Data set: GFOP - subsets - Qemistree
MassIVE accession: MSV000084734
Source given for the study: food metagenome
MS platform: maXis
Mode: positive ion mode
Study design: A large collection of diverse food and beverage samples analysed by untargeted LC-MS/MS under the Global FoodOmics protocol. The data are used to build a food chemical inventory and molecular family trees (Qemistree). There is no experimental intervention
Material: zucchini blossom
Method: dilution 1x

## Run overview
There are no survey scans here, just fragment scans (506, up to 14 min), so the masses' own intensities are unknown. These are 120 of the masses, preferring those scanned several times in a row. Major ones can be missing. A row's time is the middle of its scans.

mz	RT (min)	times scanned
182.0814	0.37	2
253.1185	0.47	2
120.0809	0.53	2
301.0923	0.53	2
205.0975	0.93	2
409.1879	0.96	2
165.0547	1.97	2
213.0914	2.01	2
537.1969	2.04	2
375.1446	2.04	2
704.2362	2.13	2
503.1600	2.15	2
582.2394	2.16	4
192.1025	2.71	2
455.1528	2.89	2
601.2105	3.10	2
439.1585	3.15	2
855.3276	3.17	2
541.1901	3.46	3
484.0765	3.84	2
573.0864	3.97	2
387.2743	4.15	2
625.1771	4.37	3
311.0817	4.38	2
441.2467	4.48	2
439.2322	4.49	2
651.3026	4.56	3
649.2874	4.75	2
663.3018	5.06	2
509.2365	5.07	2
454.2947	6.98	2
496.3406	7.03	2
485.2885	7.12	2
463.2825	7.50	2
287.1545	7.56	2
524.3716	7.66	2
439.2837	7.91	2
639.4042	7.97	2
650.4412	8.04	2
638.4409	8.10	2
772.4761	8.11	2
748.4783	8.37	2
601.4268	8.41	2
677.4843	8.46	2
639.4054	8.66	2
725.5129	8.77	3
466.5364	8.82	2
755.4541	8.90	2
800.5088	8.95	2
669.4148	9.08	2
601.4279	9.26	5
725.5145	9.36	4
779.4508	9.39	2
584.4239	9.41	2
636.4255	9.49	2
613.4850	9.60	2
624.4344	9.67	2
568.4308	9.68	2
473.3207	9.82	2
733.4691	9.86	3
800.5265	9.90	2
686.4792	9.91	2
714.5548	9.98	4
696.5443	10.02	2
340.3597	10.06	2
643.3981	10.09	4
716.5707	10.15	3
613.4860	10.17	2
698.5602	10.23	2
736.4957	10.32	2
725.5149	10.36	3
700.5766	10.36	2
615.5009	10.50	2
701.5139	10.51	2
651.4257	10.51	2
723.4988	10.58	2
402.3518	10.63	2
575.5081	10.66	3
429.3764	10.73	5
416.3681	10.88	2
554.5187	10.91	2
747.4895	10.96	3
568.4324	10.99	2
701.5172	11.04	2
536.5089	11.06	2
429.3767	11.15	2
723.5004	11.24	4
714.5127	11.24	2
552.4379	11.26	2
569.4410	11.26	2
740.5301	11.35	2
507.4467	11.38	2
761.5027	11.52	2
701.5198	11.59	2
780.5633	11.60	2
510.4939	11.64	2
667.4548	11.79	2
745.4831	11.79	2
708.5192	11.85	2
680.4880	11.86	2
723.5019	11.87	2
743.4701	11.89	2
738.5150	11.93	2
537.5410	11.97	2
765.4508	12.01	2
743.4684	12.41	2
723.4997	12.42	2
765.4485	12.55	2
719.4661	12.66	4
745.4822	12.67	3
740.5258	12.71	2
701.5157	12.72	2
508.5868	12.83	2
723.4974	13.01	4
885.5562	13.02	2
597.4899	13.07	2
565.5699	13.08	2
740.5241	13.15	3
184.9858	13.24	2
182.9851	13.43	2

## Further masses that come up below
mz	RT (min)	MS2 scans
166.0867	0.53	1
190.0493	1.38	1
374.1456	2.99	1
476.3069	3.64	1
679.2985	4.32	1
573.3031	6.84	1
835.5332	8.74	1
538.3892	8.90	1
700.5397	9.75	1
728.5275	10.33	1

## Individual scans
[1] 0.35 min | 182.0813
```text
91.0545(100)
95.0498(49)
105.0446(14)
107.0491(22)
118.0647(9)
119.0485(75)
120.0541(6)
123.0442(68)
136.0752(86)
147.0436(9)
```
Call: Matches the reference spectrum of Tyrosine. Formula C9H11NO3, ion [M+H]+, structure NC(Cc1ccc(O)cc1)C(=O)O.
Annotated peaks:
- 147.0436 C9H7O2+ (loss of H2O + NH3)
- 136.0752 C8H10NO+ tyrosine immonium
- 123.0442 C7H7O2+ (loss of C2H5NO)
- 119.0485 C8H7O+ (loss of CH5NO2)
- 118.0647 C8H8N+ (loss of CH2O2 + H2O)
- 107.0491 C7H7O+ hydroxybenzyl
- 95.0498 C6H7O+ (loss of C3H5NO2)
- 91.0545 C7H7+ benzyl/tropylium

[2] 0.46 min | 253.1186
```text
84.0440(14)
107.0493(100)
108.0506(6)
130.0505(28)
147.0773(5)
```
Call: [M+H]+ of C12H16N2O4; a weak lead is NC(CCC(=O)NCc1ccccc1O)C(=O)O or something close to it. (p = 0.51). Likely class: Carboxylic acids and derivatives.
Annotated peaks:
- 147.0773 C5H11N2O3+
- 130.0505 C5H8NO3+
- 107.0493 C7H7O+
- 84.0440 C4H6NO+

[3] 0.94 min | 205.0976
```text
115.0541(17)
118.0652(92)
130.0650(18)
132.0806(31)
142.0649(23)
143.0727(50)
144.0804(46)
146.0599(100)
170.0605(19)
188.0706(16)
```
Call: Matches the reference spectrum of Tryptophan. Formula C11H12N2O2, ion [M+H]+, structure NC(Cc1c[nH]c2ccccc12)C(=O)O. Class: Indoles and derivatives.
Annotated peaks:
- 188.0706 C11H10NO2+ (loss of NH3)
- 170.0605 C11H8NO+ (loss of H2O + NH3)
- 146.0599 C9H8NO+ (loss of C2H5NO)
- 144.0804 C10H10N+ (loss of CH3NO2)
- 143.0727 C10H9N+•
- 142.0649 C10H8N+ (loss of CH5NO2)
- 132.0806 C9H10N+ (loss of C2H3NO2)
- 130.0650 C9H8N+ indolylmethyl (quinolinium)
- 118.0652 C8H8N+ (loss of C3H5NO2)
- 115.0541 C9H7+ (loss of C2H6N2O2)

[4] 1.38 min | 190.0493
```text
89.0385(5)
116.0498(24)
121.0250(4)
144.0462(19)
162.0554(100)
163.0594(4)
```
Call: [M+H]+ of C10H7NO3, probably Kynurenic acid, O=C(O)c1cc(=O)c2ccccc2[nH]1. (p = 0.79). Likely class: Quinolines and derivatives.
Annotated peaks:
- 162.0554 C9H8NO2+ (loss of CO)
- 116.0498 C8H6N+ (loss of C2H2O3)
- 89.0385 C7H5+
Chance of each structure for C10H7NO3 [M+H]+:
- Kynurenic acid, O=C(O)c1cc(=O)c2ccccc2[nH]1 0.79
- 8-hydroxy-2-quinolinecarboxylic acid, O=C(O)c1ccc2cccc(O)c2n1 0.05
- not listed 0.16

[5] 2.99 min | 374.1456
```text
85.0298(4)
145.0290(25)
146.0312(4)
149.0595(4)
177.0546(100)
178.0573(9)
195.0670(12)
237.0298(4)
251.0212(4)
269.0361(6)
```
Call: [M+NH4]+ of C16H20O9; a weak lead is COc1cc(C=CC(=O)O)ccc1OC1OC(CO)C(O)C(O)C1O or something close to it. (p = 0.52). Likely class: Organooxygen compounds.
Annotated peaks:
- 195.0670 C13H9NO+•
- 177.0546 C10H9O3+
- 149.0595 C9H9O2+
- 145.0290 C9H5O2+
Chance of each structure for C16H20O9 [M+NH4]+:
- COc1cc(C=CC(=O)O)ccc1OC1OC(CO)C(O)C(O)C1O 0.35
- Feruloyl Hexoside, COc1cc(C=CC(=O)OC2OC(CO)C(O)C(O)C2O)ccc1O 0.12
- not listed 0.53

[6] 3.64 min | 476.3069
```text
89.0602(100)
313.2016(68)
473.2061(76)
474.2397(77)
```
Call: [M+NH4]+ of C20H42O11, probably decaethylene glycol, OCCOCCOCCOCCOCCOCCOCCOCCOCCOCCO. (p = 0.80).
Annotated peaks:
- 313.2016 C17H29O5+
- 89.0602 C4H9O2+
Chance of each structure for C20H42O11 [M+NH4]+:
- decaethylene glycol, OCCOCCOCCOCCOCCOCCOCCOCCOCCOCCO 0.80
- not listed 0.20

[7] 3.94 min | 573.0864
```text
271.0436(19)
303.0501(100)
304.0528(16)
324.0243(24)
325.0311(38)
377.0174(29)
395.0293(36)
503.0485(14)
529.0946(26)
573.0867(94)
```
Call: Likely Quercetin 3-O-malonylglucoside, O=C(O)CC(=O)OCC1OC(Oc2c(-c3ccc(O)c(O)c3)oc3cc(O)cc(O)c3c2=O)C(O)C(O)C1O or a close isomer (C24H22O15, [M+Na]+). (p = 0.88). Likely class: Flavonoids.
Annotated peaks:
- 573.0867 precursor
- 529.0946 C23H22NaO13+ (loss of CO2)
- 503.0485 C22H15O14+
- 325.0311 C15H10NaO7+
- 324.0243 C15H9NaO7+•
- 303.0501 C15H11O7+

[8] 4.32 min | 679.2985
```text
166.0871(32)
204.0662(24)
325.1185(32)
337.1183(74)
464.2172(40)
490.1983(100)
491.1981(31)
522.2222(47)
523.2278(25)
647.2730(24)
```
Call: [M+H]+ of C35H42N4O10; best candidate, uncertain: Hv-NCC-1, COC(=O)C1C(=O)c2c([nH]c(Cc3[nH]c(C=O)c(C)c3CCO)c2C)C1c1[nH]c(CC2NC(=O)C(C(O)CO)=C2C)c(C)c1CCC(=O)O. (p = 0.67).
Annotated peaks:
- 647.2730 C34H39N4O9+ (loss of CH4O)
- 523.2278 C25H35N2O10+
- 522.2222 C28H32N3O7+
- 490.1983 C27H28N3O6+
- 464.2172 C26H30N3O5+
- 337.1183 C19H17N2O4+
- 325.1185 C18H17N2O4+
- 204.0662 C11H10NO3+
- 166.0871 C9H12NO2+
Chance of each structure for C35H42N4O10 [M+H]+:
- Hv-NCC-1, COC(=O)C1C(=O)c2c([nH]c(Cc3[nH]c(C=O)c(C)c3CCO)c2C)C1c1[nH]c(CC2NC(=O)C(C(O)CO)=C2C)c(C)c1CCC(=O)O 0.67
- not listed 0.33

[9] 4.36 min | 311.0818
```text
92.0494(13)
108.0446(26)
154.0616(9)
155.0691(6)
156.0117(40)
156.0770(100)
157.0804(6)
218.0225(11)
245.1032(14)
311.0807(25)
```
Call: [M+H]+ of C12H14N4O4S, probably Sulfadimethoxine, COc1cc(NS(=O)(=O)c2ccc(N)cc2)nc(OC)n1. (p = 0.79). Likely class: Benzene and substituted derivatives.
Annotated peaks:
- 311.0807 precursor
- 245.1032 C12H13N4O2+ (loss of H2O2S)
- 218.0225 C6H8N3O4S+ (loss of C6H7N)
- 156.0770 C6H10N3O2+
- 156.0117 C6H6NO2S+
- 154.0616 C6H8N3O2+
- 108.0446 C6H6NO+
- 92.0494 C6H6N+
Chance of each structure for C12H14N4O4S [M+H]+:
- Sulfadimethoxine, COc1cc(NS(=O)(=O)c2ccc(N)cc2)nc(OC)n1 0.79
- sulphamoprine, COc1cc(OC)nc(NS(=O)(=O)c2ccc(N)cc2)n1 0.09
- Sulfadoxine, COc1ncnc(NS(=O)(=O)c2ccc(N)cc2)c1OC 0.05
- not listed 0.07

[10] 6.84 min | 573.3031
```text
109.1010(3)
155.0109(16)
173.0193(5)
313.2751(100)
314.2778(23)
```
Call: Likely the lipid LPI 16:0 (C25H49O12P, [M+H]+). (p = 0.89).
Annotated peaks:
- 313.2751 C19H37O3+
- 155.0109 C3H8O5P+

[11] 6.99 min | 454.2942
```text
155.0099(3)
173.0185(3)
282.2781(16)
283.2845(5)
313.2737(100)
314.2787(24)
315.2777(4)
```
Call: lysophosphatidylethanolamine; LPE 16:0; C21H44NO7P; [M+H]+.
Annotated peaks:
- 313.2737 C19H37O3+
- 282.2781 C18H36NO+

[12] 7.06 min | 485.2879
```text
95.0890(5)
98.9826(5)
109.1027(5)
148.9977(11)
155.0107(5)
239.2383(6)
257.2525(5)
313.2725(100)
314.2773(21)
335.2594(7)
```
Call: [M+H]+ of LPG 16:0, C22H45O9P; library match, given at the level the spectrum supports. Belongs to lysophosphatidylglycerol.
Annotated peaks:
- 313.2725 C19H37O3+
- 239.2383 C16H31O+
- 155.0107 C3H8O5P+

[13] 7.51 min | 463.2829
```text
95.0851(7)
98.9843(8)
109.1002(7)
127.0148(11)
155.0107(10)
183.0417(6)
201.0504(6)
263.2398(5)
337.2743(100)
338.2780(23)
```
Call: [M+H]+ of C23H43O7P; a weak lead is CCCCCC=CCC=CCCCCCCCC(=O)OCC(O)COP(=O)(O)OCC or something close to it. (p = 0.53). Likely class: Glycerophospholipids.
Annotated peaks:
- 337.2743 C21H37O3+
- 183.0417 C5H12O5P+
- 155.0107 C3H8O5P+
- 127.0148 C2H8O4P+
- 98.9843 H4O4P+
- 95.0851 C7H11+
Chance of each structure for C23H43O7P [M+H]+:
- CCCCCC=CCC=CCCCCCCCC(=O)OCC(O)COP(=O)(O)OCC 0.41
- CCCCCC=CCC=CCCCCCCCC(=O)OC(CO)COP(=O)(O)OCC (in silico) 0.05
- not listed 0.54

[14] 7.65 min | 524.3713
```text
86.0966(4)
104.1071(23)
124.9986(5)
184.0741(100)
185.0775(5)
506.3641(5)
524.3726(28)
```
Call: Lipid: LPC 18:0 (C26H54NO7P, [M+H]+).
Annotated peaks:
- 524.3726 precursor
- 184.0741 C5H15NO4P+
- 104.1071 C5H14NO+

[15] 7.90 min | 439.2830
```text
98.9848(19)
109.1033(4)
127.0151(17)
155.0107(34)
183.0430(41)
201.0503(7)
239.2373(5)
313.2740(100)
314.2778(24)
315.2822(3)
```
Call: [M+H]+ of C21H43O7P; a weak lead is CCCCCCCCCCCCCCCC(=O)OCC(O)COP(=O)(O)OCC or something close to it. (p = 0.69). Likely class: Glycerophospholipids.
Annotated peaks:
- 313.2740 C19H37O3+
- 239.2373 C16H31O+
- 155.0107 C3H8O5P+
- 127.0151 C2H8O4P+
- 98.9848 H4O4P+

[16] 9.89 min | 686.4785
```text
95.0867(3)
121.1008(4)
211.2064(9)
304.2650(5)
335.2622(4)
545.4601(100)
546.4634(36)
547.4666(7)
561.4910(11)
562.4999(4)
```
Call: Level 3: PE 32:3 | C37H68NO8P | [M+H]+.
Annotated peaks:
- 561.4910 C36H65O4+
- 545.4601 C35H61O4+
- 304.2650 C20H34NO+
- 211.2064 C14H27O+
- 121.1008 C9H13+

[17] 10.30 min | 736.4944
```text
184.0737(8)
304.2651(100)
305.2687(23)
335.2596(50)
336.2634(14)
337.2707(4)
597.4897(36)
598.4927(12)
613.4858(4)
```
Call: Likely LNAPE 36:6|LNAPE 18:3/N-18:3, CCC=CCC=CCC=CCCCCCCCC(=O)NCCOP(=O)(O)OCC(O)COC(=O)CCCCCCCC=CCC=CCC=CCC or a close isomer (C41H70NO8P, [M+H]+). (p = 0.78).
Annotated peaks:
- 597.4897 C39H65O4+
- 335.2596 C21H35O3+
- 304.2651 C20H34NO+
- 184.0737 C5H15NO4P+

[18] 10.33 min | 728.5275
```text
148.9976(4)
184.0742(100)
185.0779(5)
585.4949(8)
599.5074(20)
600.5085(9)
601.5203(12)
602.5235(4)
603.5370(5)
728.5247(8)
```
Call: PC 32:3, C40H74NO8P, [M+H]+; phosphatidylcholine by its class-specific fragments. Sum composition; the individual chains are not resolved.
Annotated peaks:
- 603.5370 C39H71O4+
- 601.5203 C39H69O4+
- 599.5074 C39H67O4+
- 184.0742 C5H15NO4P+

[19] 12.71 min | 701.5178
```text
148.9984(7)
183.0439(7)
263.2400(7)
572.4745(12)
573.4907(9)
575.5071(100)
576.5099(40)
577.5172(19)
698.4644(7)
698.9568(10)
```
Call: [M+H]+ of C39H73O8P; a weak lead is CCCCCC=CCC=CCCCCCCCC(=O)OCC(COP(=O)(O)OCC)OC(=O)CCCCCCCCCCCCCCC or something close to it. (p = 0.52).
Annotated peaks:
- 577.5172 C37H69O4+
- 575.5071 C37H67O4+
- 573.4907 C37H65O4+
- 183.0439 C12H7O2+

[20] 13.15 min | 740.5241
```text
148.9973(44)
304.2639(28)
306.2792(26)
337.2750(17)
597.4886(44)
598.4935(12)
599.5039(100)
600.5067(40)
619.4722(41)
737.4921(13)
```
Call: phosphatidylethanolamine; PE 36:4; C41H74NO8P; [M+H]+. Sum composition; the individual chains are not resolved.
Annotated peaks:
- 619.4722 C34H68O7P+
- 599.5039 C39H67O4+
- 337.2750 C21H37O3+
- 306.2792 C20H36NO+
- 304.2639 C20H34NO+

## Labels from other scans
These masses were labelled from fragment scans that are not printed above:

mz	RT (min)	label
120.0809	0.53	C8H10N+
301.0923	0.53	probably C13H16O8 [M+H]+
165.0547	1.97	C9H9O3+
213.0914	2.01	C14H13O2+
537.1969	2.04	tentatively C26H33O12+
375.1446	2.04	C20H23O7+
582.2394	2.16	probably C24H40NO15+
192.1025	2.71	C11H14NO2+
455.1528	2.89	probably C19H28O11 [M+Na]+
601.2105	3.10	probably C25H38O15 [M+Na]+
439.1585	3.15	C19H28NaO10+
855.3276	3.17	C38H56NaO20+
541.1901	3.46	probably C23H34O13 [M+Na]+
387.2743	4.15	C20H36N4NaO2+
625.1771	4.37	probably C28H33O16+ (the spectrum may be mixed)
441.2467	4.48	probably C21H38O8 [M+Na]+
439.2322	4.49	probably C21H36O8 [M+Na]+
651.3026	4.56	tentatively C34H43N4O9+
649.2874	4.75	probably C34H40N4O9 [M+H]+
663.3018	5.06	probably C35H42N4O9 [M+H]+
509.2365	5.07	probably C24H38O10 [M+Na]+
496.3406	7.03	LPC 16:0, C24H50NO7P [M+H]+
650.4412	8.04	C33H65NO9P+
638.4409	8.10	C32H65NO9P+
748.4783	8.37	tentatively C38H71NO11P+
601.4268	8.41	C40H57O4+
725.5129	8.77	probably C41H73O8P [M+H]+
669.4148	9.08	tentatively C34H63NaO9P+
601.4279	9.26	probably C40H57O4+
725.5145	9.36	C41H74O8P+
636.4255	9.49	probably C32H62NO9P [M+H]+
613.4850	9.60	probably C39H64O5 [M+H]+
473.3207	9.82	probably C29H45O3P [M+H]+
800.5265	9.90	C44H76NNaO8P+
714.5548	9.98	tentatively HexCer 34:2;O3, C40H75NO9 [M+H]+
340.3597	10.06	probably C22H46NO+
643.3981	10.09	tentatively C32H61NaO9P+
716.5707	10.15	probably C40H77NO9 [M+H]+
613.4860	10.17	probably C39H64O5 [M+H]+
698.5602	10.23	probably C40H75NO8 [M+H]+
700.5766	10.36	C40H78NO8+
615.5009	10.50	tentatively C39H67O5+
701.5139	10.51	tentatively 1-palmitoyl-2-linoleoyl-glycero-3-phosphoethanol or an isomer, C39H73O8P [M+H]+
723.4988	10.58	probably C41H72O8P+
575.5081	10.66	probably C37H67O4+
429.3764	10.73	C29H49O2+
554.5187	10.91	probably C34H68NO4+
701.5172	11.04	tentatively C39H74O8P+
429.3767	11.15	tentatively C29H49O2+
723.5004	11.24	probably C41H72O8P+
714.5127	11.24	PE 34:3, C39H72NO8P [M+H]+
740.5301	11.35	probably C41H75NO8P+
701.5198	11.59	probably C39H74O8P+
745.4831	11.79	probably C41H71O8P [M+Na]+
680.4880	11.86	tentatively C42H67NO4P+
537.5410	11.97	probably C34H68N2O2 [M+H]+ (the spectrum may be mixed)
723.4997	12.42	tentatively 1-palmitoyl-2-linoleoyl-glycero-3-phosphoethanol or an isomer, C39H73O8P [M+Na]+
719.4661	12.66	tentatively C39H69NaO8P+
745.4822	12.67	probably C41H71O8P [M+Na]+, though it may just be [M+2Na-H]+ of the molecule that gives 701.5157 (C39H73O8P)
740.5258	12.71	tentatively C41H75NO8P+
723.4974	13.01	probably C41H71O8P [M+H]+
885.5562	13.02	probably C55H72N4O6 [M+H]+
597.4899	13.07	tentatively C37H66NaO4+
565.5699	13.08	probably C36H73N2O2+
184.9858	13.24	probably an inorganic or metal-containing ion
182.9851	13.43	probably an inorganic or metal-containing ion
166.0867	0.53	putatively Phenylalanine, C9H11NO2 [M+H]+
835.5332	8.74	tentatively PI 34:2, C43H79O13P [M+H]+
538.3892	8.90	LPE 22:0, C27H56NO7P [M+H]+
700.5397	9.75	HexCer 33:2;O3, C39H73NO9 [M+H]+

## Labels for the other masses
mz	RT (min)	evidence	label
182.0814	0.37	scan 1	putatively Tyrosine, C9H11NO3 [M+H]+
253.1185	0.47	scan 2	tentatively NC(CCC(=O)NCc1ccccc1O)C(=O)O or an isomer, C12H16N2O4 [M+H]+
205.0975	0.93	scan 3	putatively Tryptophan, C11H12N2O2 [M+H]+
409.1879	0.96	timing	probably [2M+H]+ of the molecule that gives 205.0975 (putatively Tryptophan)
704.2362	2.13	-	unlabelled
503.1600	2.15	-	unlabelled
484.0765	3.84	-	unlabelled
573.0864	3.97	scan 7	likely Quercetin 3-O-malonylglucoside or an isomer, C24H22O15 [M+Na]+
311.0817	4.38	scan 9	likely Sulfadimethoxine, C12H14N4O4S [M+H]+, often an added standard
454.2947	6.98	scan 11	LPE 16:0, C21H44NO7P [M+H]+
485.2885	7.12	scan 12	putatively LPG 16:0, C22H45O9P [M+H]+
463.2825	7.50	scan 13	tentatively CCCCCC=CCC=CCCCCCCCC(=O)OCC(O)COP(=O)(O)OCC or an isomer, C23H43O7P [M+H]+
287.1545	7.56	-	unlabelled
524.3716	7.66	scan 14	LPC 18:0, C26H54NO7P [M+H]+
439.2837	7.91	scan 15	tentatively CCCCCCCCCCCCCCCC(=O)OCC(O)COP(=O)(O)OCC or an isomer, C21H43O7P [M+H]+
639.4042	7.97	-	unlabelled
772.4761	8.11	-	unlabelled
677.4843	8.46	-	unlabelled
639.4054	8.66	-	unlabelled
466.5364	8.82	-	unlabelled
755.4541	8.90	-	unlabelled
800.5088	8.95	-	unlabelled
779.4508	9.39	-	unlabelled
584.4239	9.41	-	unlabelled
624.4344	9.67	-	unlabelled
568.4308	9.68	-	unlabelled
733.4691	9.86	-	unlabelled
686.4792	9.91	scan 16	PE 32:3, C37H68NO8P [M+H]+
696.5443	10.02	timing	probably [M+H-H2O]+ of the molecule that gives 714.5548 (tentatively HexCer 34:2;O3)
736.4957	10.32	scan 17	likely LNAPE 36:6|LNAPE 18:3/N-18:3 or an isomer, C41H70NO8P [M+H]+
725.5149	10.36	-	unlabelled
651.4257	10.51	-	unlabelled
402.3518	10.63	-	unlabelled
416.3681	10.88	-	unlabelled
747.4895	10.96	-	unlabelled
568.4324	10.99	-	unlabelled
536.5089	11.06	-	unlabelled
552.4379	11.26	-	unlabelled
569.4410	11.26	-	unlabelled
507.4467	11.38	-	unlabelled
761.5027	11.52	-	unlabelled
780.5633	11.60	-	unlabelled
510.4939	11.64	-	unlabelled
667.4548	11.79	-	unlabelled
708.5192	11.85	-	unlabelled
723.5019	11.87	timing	probably [M+H]+ of the molecule that gives 745.4831 (C41H71O8P)
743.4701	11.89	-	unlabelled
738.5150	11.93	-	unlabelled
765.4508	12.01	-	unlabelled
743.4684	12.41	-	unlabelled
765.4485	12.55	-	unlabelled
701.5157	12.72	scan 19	tentatively CCCCCC=CCC=CCCCCCCCC(=O)OCC(COP(=O)(O)OCC)OC(=O)CCCCCCCCCCCCCCC or an isomer, C39H73O8P [M+H]+
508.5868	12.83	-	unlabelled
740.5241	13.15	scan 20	PE 36:4, C41H74NO8P [M+H]+
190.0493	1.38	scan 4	likely Kynurenic acid, C10H7NO3 [M+H]+
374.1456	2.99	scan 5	tentatively COc1cc(C=CC(=O)O)ccc1OC1OC(CO)C(O)C(O)C1O or an isomer, C16H20O9 [M+NH4]+
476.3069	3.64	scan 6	likely decaethylene glycol, C20H42O11 [M+NH4]+, usually a lab contaminant
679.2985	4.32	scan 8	tentatively Hv-NCC-1, C35H42N4O10 [M+H]+
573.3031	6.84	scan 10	likely LPI 16:0, C25H49O12P [M+H]+
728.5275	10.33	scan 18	PC 32:3, C40H74NO8P [M+H]+

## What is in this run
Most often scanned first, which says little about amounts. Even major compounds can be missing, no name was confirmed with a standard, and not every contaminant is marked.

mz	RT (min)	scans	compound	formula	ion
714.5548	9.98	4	tentatively HexCer 34:2;O3	C40H75NO9	[M+H]+
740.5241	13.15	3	PE 36:4	C41H74NO8P	[M+H]+
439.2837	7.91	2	tentatively CCCCCCCCCCCCCCCC(=O)OCC(O)COP(=O)(O)OCC or an isomer	C21H43O7P	[M+H]+
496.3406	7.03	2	LPC 16:0	C24H50NO7P	[M+H]+
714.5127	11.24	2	PE 34:3	C39H72NO8P	[M+H]+
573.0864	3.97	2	likely Quercetin 3-O-malonylglucoside or an isomer	C24H22O15	[M+Na]+
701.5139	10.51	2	tentatively 1-palmitoyl-2-linoleoyl-glycero-3-phosphoethanol or an isomer	C39H73O8P	[M+H]+
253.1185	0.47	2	tentatively NC(CCC(=O)NCc1ccccc1O)C(=O)O or an isomer	C12H16N2O4	[M+H]+
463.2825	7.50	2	tentatively CCCCCC=CCC=CCCCCCCCC(=O)OCC(O)COP(=O)(O)OCC or an isomer	C23H43O7P	[M+H]+
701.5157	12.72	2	tentatively CCCCCC=CCC=CCCCCCCCC(=O)OCC(COP(=O)(O)OCC)OC(=O)CCCCCCCCCCCCCCC or an isomer	C39H73O8P	[M+H]+
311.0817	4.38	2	likely Sulfadimethoxine, often an added standard	C12H14N4O4S	[M+H]+
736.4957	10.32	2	likely LNAPE 36:6|LNAPE 18:3/N-18:3 or an isomer	C41H70NO8P	[M+H]+
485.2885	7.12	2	putatively LPG 16:0	C22H45O9P	[M+H]+
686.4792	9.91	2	PE 32:3	C37H68NO8P	[M+H]+
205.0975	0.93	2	putatively Tryptophan	C11H12N2O2	[M+H]+
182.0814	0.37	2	putatively Tyrosine	C9H11NO3	[M+H]+
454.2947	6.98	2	LPE 16:0	C21H44NO7P	[M+H]+
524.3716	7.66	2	LPC 18:0	C26H54NO7P	[M+H]+
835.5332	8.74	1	tentatively PI 34:2	C43H79O13P	[M+H]+
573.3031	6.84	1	likely LPI 16:0	C25H49O12P	[M+H]+
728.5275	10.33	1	PC 32:3	C40H74NO8P	[M+H]+
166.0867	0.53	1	putatively Phenylalanine	C9H11NO2	[M+H]+
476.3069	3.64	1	likely decaethylene glycol, usually a lab contaminant	C20H42O11	[M+NH4]+
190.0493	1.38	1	likely Kynurenic acid	C10H7NO3	[M+H]+
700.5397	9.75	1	HexCer 33:2;O3	C39H73NO9	[M+H]+
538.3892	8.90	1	LPE 22:0	C27H56NO7P	[M+H]+
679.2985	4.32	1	tentatively Hv-NCC-1	C35H42N4O10	[M+H]+
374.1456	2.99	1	tentatively COc1cc(C=CC(=O)O)ccc1OC1OC(CO)C(O)C(O)C1O or an isomer	C16H20O9	[M+NH4]+